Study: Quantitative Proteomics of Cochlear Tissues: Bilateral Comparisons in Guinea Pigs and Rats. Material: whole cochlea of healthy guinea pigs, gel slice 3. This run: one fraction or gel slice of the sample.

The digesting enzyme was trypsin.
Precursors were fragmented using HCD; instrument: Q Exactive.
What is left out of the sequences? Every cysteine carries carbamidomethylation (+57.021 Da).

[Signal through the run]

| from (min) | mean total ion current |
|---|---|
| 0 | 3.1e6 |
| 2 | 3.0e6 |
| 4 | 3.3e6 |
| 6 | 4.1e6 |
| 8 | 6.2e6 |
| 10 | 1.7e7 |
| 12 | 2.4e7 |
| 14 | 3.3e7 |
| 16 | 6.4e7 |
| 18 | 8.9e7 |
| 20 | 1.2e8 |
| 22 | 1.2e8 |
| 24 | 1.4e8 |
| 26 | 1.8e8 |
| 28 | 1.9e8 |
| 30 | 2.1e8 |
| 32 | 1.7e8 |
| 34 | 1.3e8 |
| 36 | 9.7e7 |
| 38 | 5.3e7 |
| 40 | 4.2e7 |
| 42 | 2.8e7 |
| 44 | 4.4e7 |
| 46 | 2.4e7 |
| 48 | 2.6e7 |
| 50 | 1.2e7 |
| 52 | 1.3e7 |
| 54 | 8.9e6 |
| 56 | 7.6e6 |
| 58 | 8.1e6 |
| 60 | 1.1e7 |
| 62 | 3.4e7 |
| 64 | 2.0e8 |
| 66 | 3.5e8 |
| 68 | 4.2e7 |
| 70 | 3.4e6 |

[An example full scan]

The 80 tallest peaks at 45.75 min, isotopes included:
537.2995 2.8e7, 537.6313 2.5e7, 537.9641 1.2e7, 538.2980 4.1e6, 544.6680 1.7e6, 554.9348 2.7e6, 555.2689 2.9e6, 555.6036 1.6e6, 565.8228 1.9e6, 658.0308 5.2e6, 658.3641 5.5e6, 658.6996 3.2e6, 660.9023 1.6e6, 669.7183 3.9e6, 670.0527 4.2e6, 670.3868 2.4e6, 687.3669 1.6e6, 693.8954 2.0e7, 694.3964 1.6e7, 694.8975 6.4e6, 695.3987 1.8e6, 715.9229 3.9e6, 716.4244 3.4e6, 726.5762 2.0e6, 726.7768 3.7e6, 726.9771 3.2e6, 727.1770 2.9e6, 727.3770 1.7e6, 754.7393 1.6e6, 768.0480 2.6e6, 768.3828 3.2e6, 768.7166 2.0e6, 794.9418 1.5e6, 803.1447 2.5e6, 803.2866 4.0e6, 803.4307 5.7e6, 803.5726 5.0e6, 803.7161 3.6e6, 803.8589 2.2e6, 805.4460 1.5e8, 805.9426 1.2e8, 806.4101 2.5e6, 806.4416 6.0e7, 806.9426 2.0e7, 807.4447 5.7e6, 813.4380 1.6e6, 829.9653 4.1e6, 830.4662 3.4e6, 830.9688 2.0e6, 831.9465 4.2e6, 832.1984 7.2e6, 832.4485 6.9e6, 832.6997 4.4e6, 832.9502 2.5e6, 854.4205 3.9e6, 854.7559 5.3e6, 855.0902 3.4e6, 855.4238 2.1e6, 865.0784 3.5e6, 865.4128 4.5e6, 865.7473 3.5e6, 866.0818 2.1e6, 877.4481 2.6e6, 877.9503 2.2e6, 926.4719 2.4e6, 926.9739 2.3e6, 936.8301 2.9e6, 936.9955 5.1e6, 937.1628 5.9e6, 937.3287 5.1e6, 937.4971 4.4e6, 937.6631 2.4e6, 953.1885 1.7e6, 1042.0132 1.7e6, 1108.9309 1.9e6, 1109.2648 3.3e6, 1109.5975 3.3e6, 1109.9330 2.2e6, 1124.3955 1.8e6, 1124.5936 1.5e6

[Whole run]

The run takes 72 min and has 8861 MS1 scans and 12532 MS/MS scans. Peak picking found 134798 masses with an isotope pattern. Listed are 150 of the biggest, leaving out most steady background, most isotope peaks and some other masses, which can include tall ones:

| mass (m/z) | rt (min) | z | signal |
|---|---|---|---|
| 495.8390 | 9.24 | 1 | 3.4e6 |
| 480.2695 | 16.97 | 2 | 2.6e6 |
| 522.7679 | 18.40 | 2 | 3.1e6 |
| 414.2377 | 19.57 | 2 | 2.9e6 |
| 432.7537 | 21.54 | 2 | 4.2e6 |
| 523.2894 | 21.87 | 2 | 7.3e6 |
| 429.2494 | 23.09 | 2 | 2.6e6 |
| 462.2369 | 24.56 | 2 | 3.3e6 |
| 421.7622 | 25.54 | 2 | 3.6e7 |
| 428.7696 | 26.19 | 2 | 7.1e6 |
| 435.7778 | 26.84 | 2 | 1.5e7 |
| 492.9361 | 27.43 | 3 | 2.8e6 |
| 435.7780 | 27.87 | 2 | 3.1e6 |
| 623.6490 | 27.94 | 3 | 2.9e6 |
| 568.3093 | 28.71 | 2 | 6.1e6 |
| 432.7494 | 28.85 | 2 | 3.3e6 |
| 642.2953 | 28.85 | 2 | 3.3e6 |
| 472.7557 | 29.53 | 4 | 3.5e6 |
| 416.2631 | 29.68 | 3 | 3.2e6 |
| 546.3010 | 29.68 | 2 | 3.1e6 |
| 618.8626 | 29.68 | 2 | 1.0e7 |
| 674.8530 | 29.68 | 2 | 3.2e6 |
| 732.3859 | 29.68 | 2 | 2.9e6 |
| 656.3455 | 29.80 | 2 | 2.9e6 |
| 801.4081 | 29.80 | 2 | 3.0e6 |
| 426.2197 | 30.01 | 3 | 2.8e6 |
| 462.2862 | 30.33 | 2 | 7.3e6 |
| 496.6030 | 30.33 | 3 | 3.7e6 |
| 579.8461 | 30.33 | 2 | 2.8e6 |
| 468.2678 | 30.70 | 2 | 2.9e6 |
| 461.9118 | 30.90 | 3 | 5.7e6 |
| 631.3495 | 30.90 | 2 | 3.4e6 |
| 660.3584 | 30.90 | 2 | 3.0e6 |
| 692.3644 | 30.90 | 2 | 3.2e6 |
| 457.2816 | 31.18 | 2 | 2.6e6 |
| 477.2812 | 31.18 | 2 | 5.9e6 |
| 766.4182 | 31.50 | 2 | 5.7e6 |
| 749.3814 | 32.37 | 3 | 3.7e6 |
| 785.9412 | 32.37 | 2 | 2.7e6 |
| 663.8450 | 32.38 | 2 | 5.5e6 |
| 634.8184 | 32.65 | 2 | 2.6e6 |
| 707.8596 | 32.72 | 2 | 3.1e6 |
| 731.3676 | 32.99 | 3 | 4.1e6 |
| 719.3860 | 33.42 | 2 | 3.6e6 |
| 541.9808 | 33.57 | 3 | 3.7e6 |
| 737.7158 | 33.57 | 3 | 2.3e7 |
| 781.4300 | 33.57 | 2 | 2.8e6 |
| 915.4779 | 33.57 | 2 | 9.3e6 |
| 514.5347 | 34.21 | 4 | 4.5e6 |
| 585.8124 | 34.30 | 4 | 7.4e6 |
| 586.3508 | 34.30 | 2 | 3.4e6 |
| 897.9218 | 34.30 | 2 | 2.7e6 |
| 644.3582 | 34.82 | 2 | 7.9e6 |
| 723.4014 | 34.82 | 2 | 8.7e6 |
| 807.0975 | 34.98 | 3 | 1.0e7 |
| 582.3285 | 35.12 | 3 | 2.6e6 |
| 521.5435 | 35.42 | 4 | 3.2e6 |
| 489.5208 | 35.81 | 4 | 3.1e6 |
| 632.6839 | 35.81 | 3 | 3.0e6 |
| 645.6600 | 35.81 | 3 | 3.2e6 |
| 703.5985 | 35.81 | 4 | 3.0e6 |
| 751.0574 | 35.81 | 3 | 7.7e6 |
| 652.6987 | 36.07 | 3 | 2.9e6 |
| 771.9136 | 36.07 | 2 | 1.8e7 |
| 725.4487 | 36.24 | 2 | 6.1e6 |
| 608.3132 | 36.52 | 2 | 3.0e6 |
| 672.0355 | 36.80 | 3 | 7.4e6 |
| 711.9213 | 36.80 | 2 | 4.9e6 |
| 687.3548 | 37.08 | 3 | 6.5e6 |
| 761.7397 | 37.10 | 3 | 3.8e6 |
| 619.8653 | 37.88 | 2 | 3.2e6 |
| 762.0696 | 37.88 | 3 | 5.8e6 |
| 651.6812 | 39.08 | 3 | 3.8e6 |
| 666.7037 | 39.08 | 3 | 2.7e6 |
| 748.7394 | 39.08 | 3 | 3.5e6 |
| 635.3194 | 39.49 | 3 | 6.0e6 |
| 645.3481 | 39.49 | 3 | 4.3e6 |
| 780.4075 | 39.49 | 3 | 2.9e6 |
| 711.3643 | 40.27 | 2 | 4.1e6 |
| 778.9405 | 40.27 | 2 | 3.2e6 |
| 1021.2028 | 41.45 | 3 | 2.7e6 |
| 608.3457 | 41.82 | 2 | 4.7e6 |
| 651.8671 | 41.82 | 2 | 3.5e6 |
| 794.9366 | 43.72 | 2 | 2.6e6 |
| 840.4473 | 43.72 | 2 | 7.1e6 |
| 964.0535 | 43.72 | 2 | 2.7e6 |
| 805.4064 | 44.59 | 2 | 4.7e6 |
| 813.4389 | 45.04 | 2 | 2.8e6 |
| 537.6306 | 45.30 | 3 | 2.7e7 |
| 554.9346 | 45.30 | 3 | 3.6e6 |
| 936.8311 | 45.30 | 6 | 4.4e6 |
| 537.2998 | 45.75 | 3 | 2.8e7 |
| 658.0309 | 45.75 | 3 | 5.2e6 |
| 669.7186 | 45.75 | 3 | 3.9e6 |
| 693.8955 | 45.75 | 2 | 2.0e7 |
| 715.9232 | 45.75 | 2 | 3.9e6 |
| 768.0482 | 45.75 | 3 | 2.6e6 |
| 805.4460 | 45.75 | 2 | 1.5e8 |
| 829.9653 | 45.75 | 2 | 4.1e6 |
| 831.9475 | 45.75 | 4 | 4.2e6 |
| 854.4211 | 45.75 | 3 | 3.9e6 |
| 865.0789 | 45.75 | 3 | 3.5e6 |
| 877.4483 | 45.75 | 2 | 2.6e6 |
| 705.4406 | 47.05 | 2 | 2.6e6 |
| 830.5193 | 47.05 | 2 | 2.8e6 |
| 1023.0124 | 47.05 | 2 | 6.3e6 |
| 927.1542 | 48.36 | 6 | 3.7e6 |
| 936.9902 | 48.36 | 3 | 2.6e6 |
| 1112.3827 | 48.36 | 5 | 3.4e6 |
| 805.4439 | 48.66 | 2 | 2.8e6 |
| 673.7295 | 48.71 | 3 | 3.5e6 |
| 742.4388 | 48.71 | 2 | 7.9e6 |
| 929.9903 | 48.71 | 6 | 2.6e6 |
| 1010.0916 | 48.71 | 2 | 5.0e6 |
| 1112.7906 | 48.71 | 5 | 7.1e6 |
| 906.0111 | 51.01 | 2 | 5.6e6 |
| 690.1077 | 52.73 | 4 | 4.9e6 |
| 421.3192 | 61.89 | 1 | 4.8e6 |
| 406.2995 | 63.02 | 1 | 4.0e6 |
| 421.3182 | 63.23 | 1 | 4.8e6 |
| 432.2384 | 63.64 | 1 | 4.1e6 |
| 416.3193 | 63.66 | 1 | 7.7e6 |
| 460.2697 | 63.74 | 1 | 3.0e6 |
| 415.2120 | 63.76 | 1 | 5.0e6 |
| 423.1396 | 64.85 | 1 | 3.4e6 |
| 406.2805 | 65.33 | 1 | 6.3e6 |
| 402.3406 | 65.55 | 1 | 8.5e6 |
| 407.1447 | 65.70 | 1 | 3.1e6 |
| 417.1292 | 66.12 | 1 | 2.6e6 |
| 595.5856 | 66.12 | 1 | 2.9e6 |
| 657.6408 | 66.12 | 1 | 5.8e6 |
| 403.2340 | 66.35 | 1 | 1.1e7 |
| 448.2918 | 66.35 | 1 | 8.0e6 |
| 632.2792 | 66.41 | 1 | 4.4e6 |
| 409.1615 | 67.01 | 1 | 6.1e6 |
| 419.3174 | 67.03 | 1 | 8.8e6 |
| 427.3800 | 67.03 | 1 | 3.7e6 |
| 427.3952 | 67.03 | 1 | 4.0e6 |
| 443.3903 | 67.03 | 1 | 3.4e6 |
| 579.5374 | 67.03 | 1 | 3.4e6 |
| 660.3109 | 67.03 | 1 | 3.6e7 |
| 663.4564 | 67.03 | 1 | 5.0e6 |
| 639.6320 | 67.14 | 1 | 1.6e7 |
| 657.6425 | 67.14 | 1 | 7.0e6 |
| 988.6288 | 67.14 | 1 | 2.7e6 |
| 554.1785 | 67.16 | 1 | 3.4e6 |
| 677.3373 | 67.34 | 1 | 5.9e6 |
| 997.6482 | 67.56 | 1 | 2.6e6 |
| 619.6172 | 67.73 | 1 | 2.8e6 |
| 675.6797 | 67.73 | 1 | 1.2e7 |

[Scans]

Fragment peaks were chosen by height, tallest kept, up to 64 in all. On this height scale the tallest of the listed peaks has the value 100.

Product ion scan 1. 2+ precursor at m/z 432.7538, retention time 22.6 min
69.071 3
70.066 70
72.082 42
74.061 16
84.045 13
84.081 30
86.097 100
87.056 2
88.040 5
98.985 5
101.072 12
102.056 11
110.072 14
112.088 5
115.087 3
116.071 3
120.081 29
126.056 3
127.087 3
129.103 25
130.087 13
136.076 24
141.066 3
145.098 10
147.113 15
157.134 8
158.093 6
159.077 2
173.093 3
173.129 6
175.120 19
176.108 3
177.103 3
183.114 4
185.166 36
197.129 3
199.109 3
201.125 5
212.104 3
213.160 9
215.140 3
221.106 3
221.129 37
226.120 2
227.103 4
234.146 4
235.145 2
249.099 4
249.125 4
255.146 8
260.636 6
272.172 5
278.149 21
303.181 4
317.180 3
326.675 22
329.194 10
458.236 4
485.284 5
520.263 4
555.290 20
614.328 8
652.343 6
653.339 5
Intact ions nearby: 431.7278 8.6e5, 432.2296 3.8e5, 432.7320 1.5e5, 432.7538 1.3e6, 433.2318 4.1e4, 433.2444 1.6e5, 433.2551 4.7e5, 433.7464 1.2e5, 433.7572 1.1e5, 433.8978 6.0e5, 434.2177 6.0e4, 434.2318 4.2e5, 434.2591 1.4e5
Match: VLPPEGPR
Reliability: high
Other contenders: -
From: Transferrin-like domain-containing protein (Tf, H0UWJ0)
What each peak is: 70.066 = Imm-P; 72.082 = Imm-V; 84.045 = Imm-E-H2O; 86.097 = Imm-L/I; 102.056 = Imm-E; 112.088 = Imm-R-NH3; 158.093 = y1-NH3; 175.120 = y1; 185.166 = a2; 199.109 = PE-CO internal; 213.160 = b2; 221.106 = y4-NH3++; 227.103 = PE internal; 255.146 = y2-NH3; 272.172 = y2; 278.149 = y5++; 326.675 = y6++; 329.194 = y3; 458.236 = y4; 555.290 = y5; 652.343 = y6

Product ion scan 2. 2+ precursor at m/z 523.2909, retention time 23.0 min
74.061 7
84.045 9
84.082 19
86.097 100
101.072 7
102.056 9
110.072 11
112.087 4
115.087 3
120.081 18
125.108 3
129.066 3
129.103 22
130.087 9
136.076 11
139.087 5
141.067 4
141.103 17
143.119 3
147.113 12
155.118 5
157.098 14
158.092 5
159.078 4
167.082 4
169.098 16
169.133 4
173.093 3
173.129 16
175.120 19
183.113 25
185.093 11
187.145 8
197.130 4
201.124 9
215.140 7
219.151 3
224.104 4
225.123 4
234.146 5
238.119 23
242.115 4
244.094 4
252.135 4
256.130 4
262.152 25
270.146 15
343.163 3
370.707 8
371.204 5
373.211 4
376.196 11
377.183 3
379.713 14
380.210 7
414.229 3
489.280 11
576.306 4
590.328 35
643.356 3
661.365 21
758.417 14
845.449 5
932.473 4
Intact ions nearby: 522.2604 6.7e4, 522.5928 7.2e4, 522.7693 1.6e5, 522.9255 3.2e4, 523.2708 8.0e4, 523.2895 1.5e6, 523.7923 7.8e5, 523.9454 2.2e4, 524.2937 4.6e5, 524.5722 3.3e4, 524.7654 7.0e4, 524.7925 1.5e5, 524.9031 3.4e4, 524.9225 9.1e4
Match: LSSPATLNSR
Reliability: high
Other contenders: -
From: Trypsin (P00761, Sus scrofa), a common contaminant
What each peak is: 74.061 = Imm-T; 86.097 = Imm-L/I; 112.087 = Imm-R-NH3; 141.103 = PA-CO internal; 157.098 = SP-CO internal; 158.092 = y1-NH3; 167.082 = SP-H2O internal; 169.098 = PA internal; 173.093 = AT internal; 173.129 = a2; 175.120 = y1; 183.113 = b2-H2O; 185.093 = SP internal; 187.145 = TL-CO internal; 197.130 = TL-H2O internal; 201.124 = b2; 215.140 = TL internal; 238.119 = SPA-H2O internal; 256.130 = SPA internal; 262.152 = y2; 270.146 = b3-H2O; 343.163 = SSPA internal; 370.707 = y7-H2O++; 376.196 = y3; 379.713 = y7++; 489.280 = y4; 590.328 = y5; 643.356 = y6-H2O; 661.365 = y6; 758.417 = y7; 845.449 = y8

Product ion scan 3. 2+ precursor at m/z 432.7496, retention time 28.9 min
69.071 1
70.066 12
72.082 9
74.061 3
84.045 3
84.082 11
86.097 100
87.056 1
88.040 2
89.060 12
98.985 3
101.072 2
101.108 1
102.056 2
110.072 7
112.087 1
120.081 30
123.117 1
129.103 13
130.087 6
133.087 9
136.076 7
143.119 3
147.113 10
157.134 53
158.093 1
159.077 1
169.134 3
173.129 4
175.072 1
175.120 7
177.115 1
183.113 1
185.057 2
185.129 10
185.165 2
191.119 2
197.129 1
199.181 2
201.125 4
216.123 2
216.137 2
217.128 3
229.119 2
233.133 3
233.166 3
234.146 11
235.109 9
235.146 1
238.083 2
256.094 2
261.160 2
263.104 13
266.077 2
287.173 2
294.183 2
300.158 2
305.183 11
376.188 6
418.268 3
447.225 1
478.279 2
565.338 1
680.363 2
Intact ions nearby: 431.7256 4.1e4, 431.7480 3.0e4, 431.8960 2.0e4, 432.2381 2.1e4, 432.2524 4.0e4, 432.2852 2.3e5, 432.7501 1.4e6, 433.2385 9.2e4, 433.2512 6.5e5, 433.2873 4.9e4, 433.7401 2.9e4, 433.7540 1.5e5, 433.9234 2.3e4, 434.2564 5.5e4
Match: ALDFIASK
Reliability: high
Other contenders: -
From: Actinin alpha 4 (ACTN4, A0A286XH11) (or a close relative)
What each peak is: 84.082 = Imm-K-NH3; 86.097 = Imm-L/I; 88.040 = Imm-D; 101.108 = Imm-K; 120.081 = Imm-F; 129.103 = y1-H2O; 130.087 = y1-NH3; 147.113 = y1; 157.134 = a2; 159.077 = AS internal; 185.129 = b2; 201.125 = y4-NH3++; 216.137 = y2-H2O; 229.119 = LD internal; 233.166 = FI-CO internal; 234.146 = y2; 235.109 = DF-CO internal; 261.160 = FI internal; 263.104 = DF internal; 287.173 = y3-H2O; 300.158 = b3; 305.183 = y3; 376.188 = LDF internal; 418.268 = y4; 447.225 = b4; 565.338 = y5; 680.363 = y6

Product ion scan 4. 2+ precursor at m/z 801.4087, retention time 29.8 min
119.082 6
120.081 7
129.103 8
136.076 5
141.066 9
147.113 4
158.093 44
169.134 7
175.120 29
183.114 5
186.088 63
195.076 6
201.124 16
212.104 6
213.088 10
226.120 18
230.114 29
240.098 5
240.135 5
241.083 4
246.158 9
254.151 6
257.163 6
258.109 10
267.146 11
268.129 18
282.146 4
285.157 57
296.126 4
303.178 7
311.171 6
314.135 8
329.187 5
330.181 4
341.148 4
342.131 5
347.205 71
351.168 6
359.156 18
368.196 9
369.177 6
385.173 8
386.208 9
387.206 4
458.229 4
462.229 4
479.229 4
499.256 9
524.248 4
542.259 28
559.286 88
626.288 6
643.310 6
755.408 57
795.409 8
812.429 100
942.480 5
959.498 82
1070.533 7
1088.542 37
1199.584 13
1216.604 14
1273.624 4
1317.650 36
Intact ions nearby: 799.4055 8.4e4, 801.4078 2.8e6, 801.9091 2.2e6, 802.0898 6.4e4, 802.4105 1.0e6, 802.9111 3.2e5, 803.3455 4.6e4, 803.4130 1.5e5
Match: NAVTQEFGPVPDTAR
Reliability: high
Other contenders: -
From: Aconitate hydratase, mitochondrial (ACO2, A0A286XB06)
What each peak is: 120.081 = Imm-F; 158.093 = a2; 175.120 = y1; 183.114 = VT-H2O internal; 186.088 = b2; 201.124 = VT internal; 212.104 = TQ-H2O internal; 213.088 = PD internal; 230.114 = TQ internal; 240.098 = QE-H2O internal; 246.158 = y2; 254.151 = GPV internal; 257.163 = a3; 258.109 = QE internal; 267.146 = b3-H2O; 268.129 = b3-NH3; 285.157 = b3; 296.126 = PDT-H2O internal; 314.135 = PDT internal; 330.181 = y3-NH3; 341.148 = TQE-H2O internal; 347.205 = y3; 359.156 = TQE internal; 368.196 = b4-H2O; 369.177 = b4-NH3; 385.173 = PDTA internal; 386.208 = b4; 458.229 = VTQE internal; 462.229 = y4; 542.259 = y5-NH3; 559.286 = y5; 643.310 = b6; 755.408 = y7; 795.409 = y8-NH3; 812.429 = y8; 942.480 = y9-NH3; 959.498 = y9; 1070.533 = y10-H2O; 1088.542 = y10; 1199.584 = y11-NH3; 1216.604 = y11; 1317.650 = y12

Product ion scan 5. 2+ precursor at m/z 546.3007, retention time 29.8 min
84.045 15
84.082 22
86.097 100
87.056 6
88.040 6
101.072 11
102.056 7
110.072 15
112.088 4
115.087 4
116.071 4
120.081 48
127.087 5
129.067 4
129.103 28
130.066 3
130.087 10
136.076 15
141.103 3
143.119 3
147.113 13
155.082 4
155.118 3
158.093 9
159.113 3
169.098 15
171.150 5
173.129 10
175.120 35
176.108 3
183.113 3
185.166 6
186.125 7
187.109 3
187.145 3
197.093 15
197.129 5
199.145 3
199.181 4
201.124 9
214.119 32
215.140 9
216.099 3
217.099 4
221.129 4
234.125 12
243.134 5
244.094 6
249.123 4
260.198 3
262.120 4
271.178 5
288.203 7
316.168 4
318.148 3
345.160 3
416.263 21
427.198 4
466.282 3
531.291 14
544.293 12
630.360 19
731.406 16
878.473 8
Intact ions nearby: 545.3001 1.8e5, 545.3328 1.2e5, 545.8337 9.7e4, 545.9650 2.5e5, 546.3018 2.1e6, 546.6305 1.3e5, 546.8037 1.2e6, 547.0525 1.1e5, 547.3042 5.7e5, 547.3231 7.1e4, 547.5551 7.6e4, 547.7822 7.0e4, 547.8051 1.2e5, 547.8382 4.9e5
Match: VNFTVDQIR
Reliability: high
Other contenders: -
From: Elongation factor 2 (EEF2, H0VTY8)
What each peak is: 84.045 = Imm-Q-NH3; 86.097 = Imm-L/I; 87.056 = Imm-N; 88.040 = Imm-D; 101.072 = Imm-Q; 112.088 = Imm-R-NH3; 120.081 = Imm-F; 158.093 = y1-NH3; 173.129 = TV-CO internal; 175.120 = y1; 183.113 = TV-H2O internal; 186.125 = a2; 197.093 = b2-NH3; 201.124 = TV internal; 214.119 = b2; 216.099 = DQ-CO internal; 221.129 = FT-CO internal; 234.125 = NF-CO internal; 244.094 = DQ internal; 249.123 = FT internal; 262.120 = NF internal; 271.178 = y2-NH3; 288.203 = y2; 416.263 = y3; 531.291 = y4; 630.360 = y5; 731.406 = y6; 878.473 = y7

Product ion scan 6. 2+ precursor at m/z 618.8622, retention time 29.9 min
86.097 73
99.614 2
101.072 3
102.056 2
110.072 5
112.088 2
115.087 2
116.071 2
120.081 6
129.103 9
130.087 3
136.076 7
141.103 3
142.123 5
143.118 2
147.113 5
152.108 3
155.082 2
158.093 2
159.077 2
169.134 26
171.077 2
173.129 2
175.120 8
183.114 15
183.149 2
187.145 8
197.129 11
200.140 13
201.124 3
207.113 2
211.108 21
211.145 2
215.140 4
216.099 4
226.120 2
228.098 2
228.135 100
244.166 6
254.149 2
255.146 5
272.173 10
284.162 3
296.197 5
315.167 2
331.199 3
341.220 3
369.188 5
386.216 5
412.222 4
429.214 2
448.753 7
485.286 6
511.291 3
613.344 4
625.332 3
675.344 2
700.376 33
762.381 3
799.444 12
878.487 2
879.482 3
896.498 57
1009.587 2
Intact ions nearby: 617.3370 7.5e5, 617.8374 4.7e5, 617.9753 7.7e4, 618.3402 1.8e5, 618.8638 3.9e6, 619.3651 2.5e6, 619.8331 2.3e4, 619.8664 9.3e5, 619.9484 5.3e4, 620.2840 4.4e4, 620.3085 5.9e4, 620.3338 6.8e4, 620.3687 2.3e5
Match: LNIPVSQVNPR
Reliability: high
Other contenders: -
From: Sodium/potassium-transporting ATPase subunit alpha (ATP1A1, A0A286XK64) (or a close relative)
What each peak is: 86.097 = Imm-L/I; 101.072 = Imm-Q; 112.088 = Imm-R-NH3; 158.093 = y1-NH3; 169.134 = PV-CO internal; 175.120 = y1; 183.149 = IP-CO internal; 197.129 = PV internal; 200.140 = a2; 211.108 = b2-NH3; 211.145 = IP internal; 216.099 = SQ internal; 228.135 = b2; 255.146 = y2-NH3; 272.173 = y2; 284.162 = PVS internal; 315.167 = VSQ internal; 341.220 = b3; 369.188 = y3-NH3; 386.216 = y3; 412.222 = PVSQ internal; 429.214 = SQVN internal; 448.753 = y8++; 485.286 = y4; 511.291 = PVSQV internal; 613.344 = y5; 625.332 = PVSQVN internal; 700.376 = y6; 799.444 = y7; 878.487 = y8-H2O; 896.498 = y8; 1009.587 = y9

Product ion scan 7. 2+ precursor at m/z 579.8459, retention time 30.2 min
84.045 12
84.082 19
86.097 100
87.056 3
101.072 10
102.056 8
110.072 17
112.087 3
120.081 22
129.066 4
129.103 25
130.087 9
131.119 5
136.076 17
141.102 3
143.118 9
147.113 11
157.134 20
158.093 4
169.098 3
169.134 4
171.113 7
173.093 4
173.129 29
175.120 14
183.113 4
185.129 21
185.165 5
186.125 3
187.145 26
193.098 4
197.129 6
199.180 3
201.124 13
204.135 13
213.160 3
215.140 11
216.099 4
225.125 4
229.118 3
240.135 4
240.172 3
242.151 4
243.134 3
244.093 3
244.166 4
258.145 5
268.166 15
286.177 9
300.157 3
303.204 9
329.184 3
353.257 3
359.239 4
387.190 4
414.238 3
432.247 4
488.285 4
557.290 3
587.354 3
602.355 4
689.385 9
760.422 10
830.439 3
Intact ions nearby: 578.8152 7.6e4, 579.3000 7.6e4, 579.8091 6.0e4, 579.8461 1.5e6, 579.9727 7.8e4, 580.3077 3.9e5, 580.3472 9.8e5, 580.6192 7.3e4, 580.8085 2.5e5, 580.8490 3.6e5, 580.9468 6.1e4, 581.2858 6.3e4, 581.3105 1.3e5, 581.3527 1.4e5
Match: IATLASGLEVGK
Reliability: high
Other contenders: -
From: Sodium/potassium-transporting ATPase subunit alpha-3 (Atp1a3, P06687, Rattus norvegicus)
What each peak is: 84.045 = Imm-E-H2O; 84.082 = Imm-K-NH3; 86.097 = Imm-L/I; 102.056 = Imm-E; 129.103 = y1-H2O; 130.087 = y1-NH3; 147.113 = y1; 157.134 = a2; 185.129 = b2; 186.125 = y2-H2O; 204.135 = y2; 216.099 = ASG internal; 240.135 = SGL-H2O internal; 258.145 = SGL internal; 268.166 = b3-H2O; 286.177 = b3; 300.157 = GLE internal; 303.204 = y3; 329.184 = LASG internal; 387.190 = SGLE internal; 414.238 = y4-H2O; 432.247 = y4; 602.355 = y6; 689.385 = y7; 760.422 = y8
Probably co-isolated: SLEDQVEALR (2+), giving 175.120 = y1; 201.124 = b2; 359.239 = y3; 488.285 = y4; 587.354 = y5; 830.439 = y7

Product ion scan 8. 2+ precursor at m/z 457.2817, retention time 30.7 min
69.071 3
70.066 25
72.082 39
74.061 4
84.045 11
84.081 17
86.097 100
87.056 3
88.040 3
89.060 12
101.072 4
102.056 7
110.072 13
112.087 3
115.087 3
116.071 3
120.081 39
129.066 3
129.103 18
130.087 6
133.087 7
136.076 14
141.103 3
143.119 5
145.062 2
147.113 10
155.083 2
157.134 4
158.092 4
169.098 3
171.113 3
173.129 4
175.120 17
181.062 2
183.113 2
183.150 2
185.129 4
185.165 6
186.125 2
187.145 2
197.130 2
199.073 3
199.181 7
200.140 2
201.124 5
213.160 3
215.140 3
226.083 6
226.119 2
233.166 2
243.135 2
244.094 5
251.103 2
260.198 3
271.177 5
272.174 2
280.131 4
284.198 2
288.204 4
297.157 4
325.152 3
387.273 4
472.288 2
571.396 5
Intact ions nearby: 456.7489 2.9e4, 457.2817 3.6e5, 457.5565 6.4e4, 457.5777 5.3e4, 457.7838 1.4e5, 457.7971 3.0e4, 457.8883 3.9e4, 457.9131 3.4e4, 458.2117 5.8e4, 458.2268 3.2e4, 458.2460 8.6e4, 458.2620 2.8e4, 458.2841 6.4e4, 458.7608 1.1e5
Match: ENVLAVIR
Reliability: fairly high
Other contenders: -
From: Cochlin (COCH, P84552)
What each peak is: 72.082 = Imm-V; 84.045 = Imm-E-H2O; 86.097 = Imm-L/I; 87.056 = Imm-N; 102.056 = a1; 112.087 = Imm-R-NH3; 143.119 = AV-CO internal; 157.134 = LA-CO internal; 158.092 = y1-NH3; 171.113 = AV internal; 175.120 = y1; 185.129 = LA internal; 185.165 = VL-CO internal; 213.160 = VL internal; 226.083 = b2-H2O; 244.094 = b2; 271.177 = y2-NH3; 284.198 = VLA internal; 288.204 = y2; 325.152 = b3-H2O; 387.273 = y3; 571.396 = y5

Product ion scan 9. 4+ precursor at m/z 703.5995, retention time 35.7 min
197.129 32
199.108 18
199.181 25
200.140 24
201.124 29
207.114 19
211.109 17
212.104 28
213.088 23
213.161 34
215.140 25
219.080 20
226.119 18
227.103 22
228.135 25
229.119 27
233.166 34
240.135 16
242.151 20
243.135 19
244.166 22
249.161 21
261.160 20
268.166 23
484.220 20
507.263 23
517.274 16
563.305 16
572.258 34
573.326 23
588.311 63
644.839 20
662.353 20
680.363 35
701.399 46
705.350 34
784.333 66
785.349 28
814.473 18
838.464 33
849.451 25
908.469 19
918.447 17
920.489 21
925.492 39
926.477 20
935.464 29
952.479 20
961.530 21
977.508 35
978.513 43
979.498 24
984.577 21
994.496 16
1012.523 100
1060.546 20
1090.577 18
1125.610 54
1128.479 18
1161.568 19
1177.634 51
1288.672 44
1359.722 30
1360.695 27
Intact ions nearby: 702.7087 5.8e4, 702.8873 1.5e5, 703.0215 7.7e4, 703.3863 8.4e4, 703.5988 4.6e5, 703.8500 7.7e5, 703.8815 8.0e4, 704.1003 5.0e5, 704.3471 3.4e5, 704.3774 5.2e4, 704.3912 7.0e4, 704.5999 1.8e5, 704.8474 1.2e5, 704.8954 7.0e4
Match: NWRDPDQTDGPGLAYLSSHIANVER
Reliability: high
Other contenders: -
From: Gelsolin (GSN, H0VC89)
What each peak is: 212.104 = GPG internal; 229.119 = b3++; 242.151 = GLA internal; 268.166 = PGL internal; 484.220 = RDPD internal; 517.274 = y4; 563.305 = y10++; 572.258 = b4; 588.311 = y5; 644.839 = y11++; 680.363 = y12++; 701.399 = y6; 784.333 = b6; 838.464 = y7; 908.469 = y8-NH3; 925.492 = y8; 994.496 = y9-H2O; 1012.523 = y9; 1125.610 = y10; 1128.479 = b9; 1288.672 = y11; 1359.722 = y12

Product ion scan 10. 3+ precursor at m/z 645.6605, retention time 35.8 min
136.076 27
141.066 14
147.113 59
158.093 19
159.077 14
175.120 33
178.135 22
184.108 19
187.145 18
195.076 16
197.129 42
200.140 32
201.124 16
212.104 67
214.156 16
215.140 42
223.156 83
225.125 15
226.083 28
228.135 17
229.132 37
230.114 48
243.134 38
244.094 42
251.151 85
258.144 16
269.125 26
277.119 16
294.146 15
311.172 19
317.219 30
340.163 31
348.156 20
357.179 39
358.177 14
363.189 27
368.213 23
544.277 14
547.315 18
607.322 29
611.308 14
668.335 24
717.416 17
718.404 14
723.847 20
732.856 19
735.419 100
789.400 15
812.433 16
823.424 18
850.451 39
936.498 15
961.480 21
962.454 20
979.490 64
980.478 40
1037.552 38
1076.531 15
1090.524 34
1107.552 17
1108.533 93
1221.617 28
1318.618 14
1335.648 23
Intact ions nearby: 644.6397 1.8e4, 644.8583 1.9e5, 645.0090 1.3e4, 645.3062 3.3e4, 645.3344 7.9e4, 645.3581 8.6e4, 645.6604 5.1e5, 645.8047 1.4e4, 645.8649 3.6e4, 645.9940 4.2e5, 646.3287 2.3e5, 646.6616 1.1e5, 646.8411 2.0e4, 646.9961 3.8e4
Match: AGTQIENIEEDFRDGLK
Reliability: high
Other contenders: -
From: Actinin alpha 1 (ACTN1, A0A286XSM3)
What each peak is: 141.066 = GT-H2O internal; 147.113 = y1; 159.077 = GT internal; 200.140 = NI-CO internal; 212.104 = b3-H2O; 215.140 = IE-CO internal; 225.125 = IE-H2O internal; 226.083 = EN-H2O internal; 228.135 = NI internal; 230.114 = b3; 243.134 = IE internal; 244.094 = EN internal; 317.219 = y3; 340.163 = b4-H2O; 357.179 = IEN internal; 358.177 = b4; 368.213 = y6++; 611.308 = y10++; 668.335 = y11++; 723.847 = y12-H2O++; 732.856 = y12++; 735.419 = y6; 789.400 = y13++; 850.451 = y7; 961.480 = y8-H2O; 962.454 = y8-NH3; 979.490 = y8; 1090.524 = y9-H2O; 1108.533 = y9; 1221.617 = y10; 1335.648 = y11
Probably co-isolated: HLTIFEALSEK (2+), giving 251.151 = b2; 363.189 = y3; 547.315 = y5; 812.433 = b7; 823.424 = y7; 1037.552 = y9

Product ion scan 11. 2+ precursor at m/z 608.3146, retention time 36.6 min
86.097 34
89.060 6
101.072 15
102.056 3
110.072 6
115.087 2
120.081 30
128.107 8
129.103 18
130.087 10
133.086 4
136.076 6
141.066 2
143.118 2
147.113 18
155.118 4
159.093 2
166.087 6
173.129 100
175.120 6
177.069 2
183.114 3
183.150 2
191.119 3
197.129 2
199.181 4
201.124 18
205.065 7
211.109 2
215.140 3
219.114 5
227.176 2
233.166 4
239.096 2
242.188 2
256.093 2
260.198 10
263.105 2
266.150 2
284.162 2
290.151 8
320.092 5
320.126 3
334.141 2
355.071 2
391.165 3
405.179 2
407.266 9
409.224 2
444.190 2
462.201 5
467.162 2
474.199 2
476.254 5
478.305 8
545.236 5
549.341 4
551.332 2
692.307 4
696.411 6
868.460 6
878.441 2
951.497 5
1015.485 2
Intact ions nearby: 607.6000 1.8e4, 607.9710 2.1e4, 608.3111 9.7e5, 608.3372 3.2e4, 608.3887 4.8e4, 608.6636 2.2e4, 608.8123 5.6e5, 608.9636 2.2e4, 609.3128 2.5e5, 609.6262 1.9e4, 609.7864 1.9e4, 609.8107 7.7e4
Match: TVM(ox)GDFAAFLK
Reliability: high
Other contenders: -
From: Albumin (ALB, Q6WDN9)
What each peak is: 86.097 = Imm-L/I; 120.081 = Imm-F; 129.103 = y1-H2O; 130.087 = y1-NH3; 147.113 = y1; 173.129 = a2; 177.069 = M(ox)G-CO internal; 183.114 = b2-H2O; 191.119 = FA-CO internal; 201.124 = b2; 205.065 = M(ox)G internal; 219.114 = FA internal; 242.188 = y2-H2O; 260.198 = y2; 263.105 = DF internal; 284.162 = b3-CH4SO; 290.151 = FAA internal; 320.092 = M(ox)GD internal; 320.126 = GDF internal; 334.141 = DFA internal; 391.165 = GDFA internal; 405.179 = b4; 407.266 = y3; 467.162 = M(ox)GDF internal; 478.305 = y4; 549.341 = y5; 696.411 = y6; 868.460 = y8; 951.497 = y9-CH4SO

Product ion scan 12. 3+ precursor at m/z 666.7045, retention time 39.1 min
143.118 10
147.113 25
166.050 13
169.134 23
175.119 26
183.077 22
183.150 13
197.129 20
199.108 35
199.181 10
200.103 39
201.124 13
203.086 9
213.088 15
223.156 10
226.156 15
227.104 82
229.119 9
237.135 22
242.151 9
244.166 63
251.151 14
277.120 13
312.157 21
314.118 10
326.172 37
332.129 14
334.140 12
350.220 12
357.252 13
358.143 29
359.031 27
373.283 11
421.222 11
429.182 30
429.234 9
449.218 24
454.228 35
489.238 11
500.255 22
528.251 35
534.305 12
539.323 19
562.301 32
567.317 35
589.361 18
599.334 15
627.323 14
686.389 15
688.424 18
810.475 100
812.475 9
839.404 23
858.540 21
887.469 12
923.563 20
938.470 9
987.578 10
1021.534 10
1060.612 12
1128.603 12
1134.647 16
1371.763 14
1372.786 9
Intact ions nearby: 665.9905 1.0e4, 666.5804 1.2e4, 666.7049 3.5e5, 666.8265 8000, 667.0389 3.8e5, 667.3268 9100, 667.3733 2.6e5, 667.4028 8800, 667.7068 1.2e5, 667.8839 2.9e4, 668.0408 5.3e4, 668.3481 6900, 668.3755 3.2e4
Match: VPEMAVPDVHLPDIQLPK
Reliability: high
Other contenders: -
From: Periaxin (Prx, Q63425, Rattus norvegicus)
What each peak is: 147.113 = y1; 169.134 = a2; 197.129 = b2; 226.156 = y2-H2O; 244.166 = y2; 312.157 = VPD internal; 314.118 = EMA-H2O internal; 326.172 = b3; 332.129 = EMA internal; 350.220 = VHL internal; 357.252 = y3; 358.143 = PEM internal; 429.182 = PEMA internal; 449.218 = PDVH internal; 454.228 = PDIQ internal; 500.255 = a5; 528.251 = b5; 562.301 = PDVHL internal; 567.317 = PDIQL internal; 627.323 = b6; 686.389 = y12++; 810.475 = y7; 839.404 = b8; 923.563 = y8; 938.470 = b9; 1060.612 = y9; 1371.763 = y12

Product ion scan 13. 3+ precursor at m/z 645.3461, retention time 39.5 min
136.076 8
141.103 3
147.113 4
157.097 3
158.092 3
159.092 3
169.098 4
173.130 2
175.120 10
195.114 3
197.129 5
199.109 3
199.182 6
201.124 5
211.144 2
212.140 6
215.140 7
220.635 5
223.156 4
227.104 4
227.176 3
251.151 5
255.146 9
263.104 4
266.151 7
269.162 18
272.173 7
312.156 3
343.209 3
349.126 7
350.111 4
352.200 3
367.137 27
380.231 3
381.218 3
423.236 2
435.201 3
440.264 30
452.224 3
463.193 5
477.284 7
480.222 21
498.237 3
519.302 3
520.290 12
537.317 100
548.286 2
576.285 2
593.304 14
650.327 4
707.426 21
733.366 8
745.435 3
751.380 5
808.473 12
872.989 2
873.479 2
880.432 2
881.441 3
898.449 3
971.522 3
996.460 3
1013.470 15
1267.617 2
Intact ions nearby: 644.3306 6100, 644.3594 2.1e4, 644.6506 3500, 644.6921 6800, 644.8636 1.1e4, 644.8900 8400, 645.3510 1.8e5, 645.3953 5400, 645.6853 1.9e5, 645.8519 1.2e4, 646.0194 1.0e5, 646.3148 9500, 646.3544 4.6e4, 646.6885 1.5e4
Match: DNHLLGTFDLTGIPPAPR
Reliability: high
Other contenders: -
From: 78 kDa glucose-regulated protein (Hspa5, H0VLM3)
What each peak is: 141.103 = PA-CO internal; 158.092 = y1-NH3; 169.098 = PA internal; 175.120 = y1; 195.114 = PP internal; 197.129 = LT-H2O internal; 199.182 = LL-CO internal; 211.144 = IP internal; 215.140 = LT internal; 220.635 = y4++; 223.156 = HL-CO internal; 227.176 = LL internal; 251.151 = HL internal; 255.146 = y2-NH3; 263.104 = FD internal; 266.151 = PPA internal; 269.162 = y5++; 272.173 = y2; 343.209 = y3; 349.126 = b3-H2O; 350.111 = b3-NH3; 367.137 = b3; 423.236 = y4-NH3; 440.264 = y4; 452.224 = a4; 463.193 = b4-NH3; 480.222 = b4; 498.237 = b9-H2O++; 520.290 = y5-NH3; 537.317 = y5; 576.285 = b5-NH3; 593.304 = b5; 650.327 = b6; 707.426 = y7; 733.366 = b7-H2O; 751.380 = b7; 808.473 = y8; 880.432 = b8-H2O; 881.441 = b8-H2O iso1; 898.449 = b8; 996.460 = b9-NH3; 1013.470 = b9; 1267.617 = b12-NH3

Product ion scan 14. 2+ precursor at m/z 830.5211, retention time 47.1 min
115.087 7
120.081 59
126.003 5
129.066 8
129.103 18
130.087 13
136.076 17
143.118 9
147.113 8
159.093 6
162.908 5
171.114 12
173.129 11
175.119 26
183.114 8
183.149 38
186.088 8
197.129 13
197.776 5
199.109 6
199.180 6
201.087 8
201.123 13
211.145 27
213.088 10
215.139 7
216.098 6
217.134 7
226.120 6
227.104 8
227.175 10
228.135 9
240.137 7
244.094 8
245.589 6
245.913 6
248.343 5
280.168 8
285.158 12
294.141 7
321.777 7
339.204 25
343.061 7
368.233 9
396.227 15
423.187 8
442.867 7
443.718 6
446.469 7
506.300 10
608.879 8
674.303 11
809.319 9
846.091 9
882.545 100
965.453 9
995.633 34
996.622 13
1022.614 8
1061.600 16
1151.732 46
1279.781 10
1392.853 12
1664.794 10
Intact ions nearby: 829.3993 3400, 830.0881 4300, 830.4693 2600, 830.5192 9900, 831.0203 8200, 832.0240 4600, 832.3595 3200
Match: AVPLQGVLPSLLSPLR
Reliability: fairly high
Other contenders: -
From: Collagen type VI alpha 3 chain (COL6A3, A0A286XZP1)
What each peak is: 143.118 = a2; 171.114 = b2; 175.119 = y1; 285.158 = QGV internal; 339.204 = PLQ internal; 368.233 = y3-NH3; 396.227 = PLQG internal; 882.545 = y8; 995.633 = y9; 1151.732 = y11; 1279.781 = y12; 1392.853 = y13

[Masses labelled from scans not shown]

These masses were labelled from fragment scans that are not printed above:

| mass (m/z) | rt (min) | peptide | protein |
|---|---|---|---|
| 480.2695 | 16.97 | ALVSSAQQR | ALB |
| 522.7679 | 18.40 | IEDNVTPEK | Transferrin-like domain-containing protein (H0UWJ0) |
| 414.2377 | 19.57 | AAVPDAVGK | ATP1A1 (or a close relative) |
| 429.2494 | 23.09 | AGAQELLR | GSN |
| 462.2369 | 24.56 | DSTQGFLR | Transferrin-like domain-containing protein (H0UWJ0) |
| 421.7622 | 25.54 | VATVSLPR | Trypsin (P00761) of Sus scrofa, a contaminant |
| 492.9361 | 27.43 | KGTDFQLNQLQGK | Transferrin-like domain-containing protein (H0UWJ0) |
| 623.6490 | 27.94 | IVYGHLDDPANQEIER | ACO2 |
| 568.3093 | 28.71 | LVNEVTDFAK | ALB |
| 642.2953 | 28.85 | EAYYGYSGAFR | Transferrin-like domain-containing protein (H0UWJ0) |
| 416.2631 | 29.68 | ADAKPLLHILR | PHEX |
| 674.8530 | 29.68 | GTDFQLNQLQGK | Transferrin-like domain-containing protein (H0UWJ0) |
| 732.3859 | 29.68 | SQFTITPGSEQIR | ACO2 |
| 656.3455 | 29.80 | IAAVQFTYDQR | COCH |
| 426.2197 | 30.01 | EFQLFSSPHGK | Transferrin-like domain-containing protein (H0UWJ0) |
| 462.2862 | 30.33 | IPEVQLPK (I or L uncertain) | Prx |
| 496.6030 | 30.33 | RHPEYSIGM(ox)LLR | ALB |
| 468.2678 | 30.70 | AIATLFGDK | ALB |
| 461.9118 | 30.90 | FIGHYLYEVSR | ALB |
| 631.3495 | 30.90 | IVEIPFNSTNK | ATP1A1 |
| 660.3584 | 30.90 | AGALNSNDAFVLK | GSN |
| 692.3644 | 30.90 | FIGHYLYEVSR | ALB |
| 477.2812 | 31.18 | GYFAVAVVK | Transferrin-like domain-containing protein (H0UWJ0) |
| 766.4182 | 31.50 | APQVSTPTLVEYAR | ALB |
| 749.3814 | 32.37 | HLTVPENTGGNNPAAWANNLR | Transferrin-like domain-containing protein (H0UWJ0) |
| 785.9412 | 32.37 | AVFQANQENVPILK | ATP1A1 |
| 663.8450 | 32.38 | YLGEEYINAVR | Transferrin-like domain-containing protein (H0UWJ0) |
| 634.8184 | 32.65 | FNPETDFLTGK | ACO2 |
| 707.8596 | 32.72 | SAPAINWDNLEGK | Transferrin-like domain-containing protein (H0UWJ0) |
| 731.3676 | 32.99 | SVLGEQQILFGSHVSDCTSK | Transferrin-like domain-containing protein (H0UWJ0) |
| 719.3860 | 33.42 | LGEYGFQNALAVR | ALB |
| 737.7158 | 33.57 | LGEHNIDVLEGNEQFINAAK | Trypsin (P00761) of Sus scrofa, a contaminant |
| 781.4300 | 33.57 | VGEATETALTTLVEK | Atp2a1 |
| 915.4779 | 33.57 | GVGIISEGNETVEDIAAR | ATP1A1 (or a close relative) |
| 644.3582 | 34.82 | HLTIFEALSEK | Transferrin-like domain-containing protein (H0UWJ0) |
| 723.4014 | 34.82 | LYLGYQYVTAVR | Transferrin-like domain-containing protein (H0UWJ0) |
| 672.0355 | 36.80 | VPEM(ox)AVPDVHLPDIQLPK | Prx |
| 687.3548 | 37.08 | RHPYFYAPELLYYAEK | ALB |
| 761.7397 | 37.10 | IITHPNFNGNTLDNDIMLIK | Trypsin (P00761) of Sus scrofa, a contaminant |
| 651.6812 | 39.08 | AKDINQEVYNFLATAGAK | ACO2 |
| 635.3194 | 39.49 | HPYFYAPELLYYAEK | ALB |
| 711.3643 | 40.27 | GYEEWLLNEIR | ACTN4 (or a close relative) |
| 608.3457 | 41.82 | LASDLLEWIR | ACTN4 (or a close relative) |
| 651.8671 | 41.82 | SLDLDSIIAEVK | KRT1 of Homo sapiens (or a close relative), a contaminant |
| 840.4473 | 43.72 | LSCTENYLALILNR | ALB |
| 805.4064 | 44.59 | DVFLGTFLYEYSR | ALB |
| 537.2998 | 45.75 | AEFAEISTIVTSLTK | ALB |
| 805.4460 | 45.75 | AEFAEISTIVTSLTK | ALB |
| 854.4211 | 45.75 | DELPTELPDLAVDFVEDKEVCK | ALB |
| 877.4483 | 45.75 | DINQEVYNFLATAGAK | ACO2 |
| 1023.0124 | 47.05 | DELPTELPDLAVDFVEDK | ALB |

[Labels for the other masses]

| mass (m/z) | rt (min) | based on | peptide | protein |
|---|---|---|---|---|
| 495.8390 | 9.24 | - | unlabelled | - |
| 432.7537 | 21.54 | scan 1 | VLPPEGPR | Transferrin-like domain-containing protein (H0UWJ0) |
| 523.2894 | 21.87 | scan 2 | LSSPATLNSR | Trypsin (P00761) of Sus scrofa, a contaminant |
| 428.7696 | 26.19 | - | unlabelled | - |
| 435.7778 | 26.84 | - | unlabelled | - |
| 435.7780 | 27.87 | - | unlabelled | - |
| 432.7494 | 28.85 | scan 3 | ALDFIASK | ACTN4 (or a close relative) |
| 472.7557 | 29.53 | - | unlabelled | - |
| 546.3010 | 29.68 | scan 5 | VNFTVDQIR | EEF2 |
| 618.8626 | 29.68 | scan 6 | LNIPVSQVNPR | ATP1A1 (or a close relative) |
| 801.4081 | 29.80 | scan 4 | NAVTQEFGPVPDTAR | ACO2 |
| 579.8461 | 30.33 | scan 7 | IATLASGLEVGK | Atp1a3 |
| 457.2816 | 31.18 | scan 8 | ENVLAVIR | COCH |
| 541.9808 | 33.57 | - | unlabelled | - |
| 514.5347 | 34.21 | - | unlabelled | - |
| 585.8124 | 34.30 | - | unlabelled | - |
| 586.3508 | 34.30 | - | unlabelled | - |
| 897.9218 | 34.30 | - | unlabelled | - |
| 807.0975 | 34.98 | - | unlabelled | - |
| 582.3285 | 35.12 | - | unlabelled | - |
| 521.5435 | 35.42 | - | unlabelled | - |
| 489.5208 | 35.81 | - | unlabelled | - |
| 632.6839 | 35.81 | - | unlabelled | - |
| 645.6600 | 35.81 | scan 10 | AGTQIENIEEDFRDGLK | ACTN1 |
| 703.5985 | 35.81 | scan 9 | NWRDPDQTDGPGLAYLSSHIANVER | GSN |
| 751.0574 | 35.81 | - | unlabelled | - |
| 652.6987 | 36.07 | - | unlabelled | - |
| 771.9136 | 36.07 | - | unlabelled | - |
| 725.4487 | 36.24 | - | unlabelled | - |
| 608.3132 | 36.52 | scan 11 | TVM(ox)GDFAAFLK | ALB |
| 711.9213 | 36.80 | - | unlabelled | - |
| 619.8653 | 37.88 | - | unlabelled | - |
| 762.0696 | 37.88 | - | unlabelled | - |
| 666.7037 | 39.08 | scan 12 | VPEMAVPDVHLPDIQLPK | Prx |
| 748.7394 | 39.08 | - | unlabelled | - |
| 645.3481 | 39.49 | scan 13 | DNHLLGTFDLTGIPPAPR | Hspa5 |
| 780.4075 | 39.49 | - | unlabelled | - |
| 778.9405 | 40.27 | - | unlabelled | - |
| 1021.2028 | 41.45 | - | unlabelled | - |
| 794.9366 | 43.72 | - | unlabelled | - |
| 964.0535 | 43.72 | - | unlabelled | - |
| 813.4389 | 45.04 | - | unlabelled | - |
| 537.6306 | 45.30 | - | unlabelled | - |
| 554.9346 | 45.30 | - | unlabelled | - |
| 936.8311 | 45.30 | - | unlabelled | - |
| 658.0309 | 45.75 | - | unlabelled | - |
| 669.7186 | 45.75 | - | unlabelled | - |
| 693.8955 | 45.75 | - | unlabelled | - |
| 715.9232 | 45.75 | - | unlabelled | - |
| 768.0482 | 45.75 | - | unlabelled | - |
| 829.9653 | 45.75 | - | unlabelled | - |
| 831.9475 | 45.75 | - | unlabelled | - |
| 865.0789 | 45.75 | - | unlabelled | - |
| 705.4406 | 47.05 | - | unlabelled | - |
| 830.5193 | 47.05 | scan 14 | AVPLQGVLPSLLSPLR | COL6A3 |
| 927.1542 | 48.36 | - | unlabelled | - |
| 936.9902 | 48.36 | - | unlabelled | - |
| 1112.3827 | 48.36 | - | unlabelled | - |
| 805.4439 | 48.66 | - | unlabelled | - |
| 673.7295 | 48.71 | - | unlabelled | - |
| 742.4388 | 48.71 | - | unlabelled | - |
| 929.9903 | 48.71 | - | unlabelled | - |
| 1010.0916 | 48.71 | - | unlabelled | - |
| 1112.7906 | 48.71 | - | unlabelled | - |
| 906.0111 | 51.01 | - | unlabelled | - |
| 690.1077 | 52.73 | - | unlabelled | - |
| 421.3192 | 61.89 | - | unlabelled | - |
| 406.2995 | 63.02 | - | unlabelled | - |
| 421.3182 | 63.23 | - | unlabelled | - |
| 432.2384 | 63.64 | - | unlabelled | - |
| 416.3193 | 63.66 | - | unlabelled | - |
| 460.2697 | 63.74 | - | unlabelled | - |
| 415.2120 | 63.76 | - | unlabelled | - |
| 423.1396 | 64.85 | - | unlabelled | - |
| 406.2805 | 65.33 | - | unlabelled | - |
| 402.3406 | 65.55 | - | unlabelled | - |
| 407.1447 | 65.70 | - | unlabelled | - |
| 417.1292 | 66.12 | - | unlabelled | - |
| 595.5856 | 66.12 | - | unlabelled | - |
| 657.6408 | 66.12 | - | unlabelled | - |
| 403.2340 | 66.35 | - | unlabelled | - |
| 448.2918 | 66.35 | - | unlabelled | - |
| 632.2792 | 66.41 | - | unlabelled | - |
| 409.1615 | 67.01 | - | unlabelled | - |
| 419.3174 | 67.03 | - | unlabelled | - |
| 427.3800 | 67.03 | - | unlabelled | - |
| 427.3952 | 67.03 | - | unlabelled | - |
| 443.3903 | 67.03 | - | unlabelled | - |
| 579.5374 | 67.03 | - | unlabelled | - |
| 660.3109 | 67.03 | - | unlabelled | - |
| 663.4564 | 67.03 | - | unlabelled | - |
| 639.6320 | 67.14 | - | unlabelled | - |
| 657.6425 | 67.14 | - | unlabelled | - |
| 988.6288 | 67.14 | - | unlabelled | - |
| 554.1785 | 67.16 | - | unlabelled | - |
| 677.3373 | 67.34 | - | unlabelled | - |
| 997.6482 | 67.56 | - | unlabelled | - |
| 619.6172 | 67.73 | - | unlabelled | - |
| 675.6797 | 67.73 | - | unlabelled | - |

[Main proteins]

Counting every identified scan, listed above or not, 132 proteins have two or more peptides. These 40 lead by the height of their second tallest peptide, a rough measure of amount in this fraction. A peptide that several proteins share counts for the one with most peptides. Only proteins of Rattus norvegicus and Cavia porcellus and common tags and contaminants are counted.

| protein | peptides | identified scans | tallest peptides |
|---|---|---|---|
| Trypsin (P00761, Sus scrofa), a common contaminant | 4 | 90 | 3.6e7 2.3e7 7.3e6 |
| Albumin (ALB, Q6WDN9) | 34 | 340 | 1.5e8 1.3e7 1.2e7 |
| Sodium/potassium-transporting ATPase subunit alpha (ATP1A1, A0A286XK64) | 34 | 181 | 1.0e7 9.3e6 3.4e6 |
| Transferrin-like domain-containing protein (Tf, H0UWJ0) | 38 | 260 | 8.7e6 8.4e6 7.9e6 |
| Periaxin (Prx, Q63425, Rattus norvegicus) | 5 | 29 | 7.4e6 7.3e6 1.5e6 |
| Actinin alpha 4 (ACTN4, A0A286XH11) | 43 | 228 | 4.8e6 4.7e6 4.5e6 |
| Aconitate hydratase, mitochondrial (ACO2, A0A286XB06) | 27 | 142 | 3.8e6 3.7e6 3.0e6 |
| Heat shock cognate 71 kDa protein (Hspa8, P63018, Rattus norvegicus) | 17 | 80 | 3.6e6 3.1e6 2.1e6 |
| Gelsolin (GSN, H0VC89) | 19 | 112 | 3.0e6 3.0e6 2.6e6 |
| 78 kDa glucose-regulated protein (Hspa5, H0VLM3) | 20 | 85 | 4.3e6 2.8e6 1.8e6 |
| Elongation factor 2 (EEF2, H0VTY8) | 19 | 71 | 3.1e6 2.7e6 2.2e6 |
| Cochlin (COCH, P84552) | 13 | 57 | 2.9e6 2.6e6 2.5e6 |
| Actinin alpha 1 (ACTN1, A0A286XSM3) | 25 | 84 | 3.2e6 2.3e6 2.0e6 |
| Transitional endoplasmic reticulum ATPase (Vcp, P46462, Rattus norvegicus) | 25 | 65 | 2.5e6 2.3e6 1.7e6 |
| Phosphate regulating endopeptidase X-linked (PHEX, H0V779) | 19 | 83 | 3.2e6 2.2e6 1.9e6 |
| Alpha-1,4 glucan phosphorylase (PYGB, H0WCW9) | 21 | 70 | 2.4e6 2.1e6 1.2e6 |
| Endoplasmin (HSP90B1, A0A286XR93) | 14 | 62 | 2.3e6 1.9e6 1.6e6 |
| Sodium/potassium-transporting ATPase subunit alpha-3 (Atp1a3, P06687, Rattus norvegicus) | 10 | 44 | 2.8e6 1.9e6 1.3e6 |
| Moesin (Msn, O35763, Rattus norvegicus) | 10 | 36 | 2.4e6 1.8e6 1.5e6 |
| Ubiquitin-like modifier-activating enzyme 1 (UBA1, H0UZR6) | 5 | 29 | 2.2e6 1.7e6 5.2e5 |
| Myelin associated glycoprotein (MAG, H0VKS3) | 3 | 12 | 1.7e6 1.6e6 3.0e5 |
| hexokinase (HK1, A0A286Y453) | 22 | 61 | 1.6e6 1.5e6 1.1e6 |
| Keratin, type II cytoskeletal 1 (KRT1, P04264, Homo sapiens), a common contaminant | 13 | 47 | 3.5e6 1.5e6 1.2e6 |
| Heat shock protein HSP 90-alpha (Hsp90aa1, P82995, Rattus norvegicus) | 9 | 21 | 1.8e6 1.5e6 5.7e5 |
| Myosin-2 (Myh2, H0V2N7) | 25 | 67 | 1.4e6 1.4e6 1.3e6 |
| Decorin (Dcn, B5APS7) | 11 | 44 | 2.2e6 1.4e6 8.8e5 |
| Myelin-associated glycoprotein (Mag, P07722, Rattus norvegicus) | 8 | 30 | 1.7e6 1.4e6 1.2e6 |
| Serine proteinase inhibitor A3K (SERPINA3K, P22323) | 5 | 13 | 2.1e6 1.4e6 4.9e5 |
| Complement C4 (C4, P19069) | 5 | 12 | 1.8e6 1.4e6 4.1e5 |
| Ubiquitin-like modifier-activating enzyme 1 (Uba1, Q5U300, Rattus norvegicus) | 9 | 35 | 1.6e6 1.3e6 1.1e6 |
| Solute carrier family 3 member 2 (SLC3A2, H0VN31) | 9 | 31 | 1.4e6 1.3e6 1.1e6 |
| Sarcoplasmic/endoplasmic reticulum calcium ATPase 1 (Atp2a1, Q64578, Rattus norvegicus) | 9 | 19 | 2.8e6 1.3e6 1.1e6 |
| Collagen alpha-1(I) chain (Col1a1, P02454, Rattus norvegicus) | 10 | 46 | 1.8e6 1.2e6 1.0e6 |
| Keratin, type II cytoskeletal 2 epidermal (KRT2, P35908, Homo sapiens), a common contaminant | 5 | 7 | 1.7e6 1.2e6 3.9e5 |
| ADP/ATP translocase 1 (Slc25a4, Q05962, Rattus norvegicus) (or a close relative) | 3 | 11 | 1.9e6 1.0e6 8.1e5 |
| Alpha-2-HS-glycoprotein (AHSG, O70159) | 6 | 30 | 1.1e6 9.9e5 6.5e5 |
| Aminopeptidase (NPEPPS, H0V823) | 12 | 28 | 1.5e6 9.6e5 8.7e5 |
| Myelin proteolipid protein (Plp1, P60203, Rattus norvegicus) | 5 | 28 | 2.1e6 9.4e5 7.6e5 |
| Keratin, type I cytoskeletal 10 (KRT10, P13645, Homo sapiens), a common contaminant | 9 | 19 | 1.2e6 9.4e5 5.9e5 |
| ATP-dependent 6-phosphofructokinase (PFKM, H0VC58) | 6 | 15 | 1.6e6 9.4e5 9.4e5 |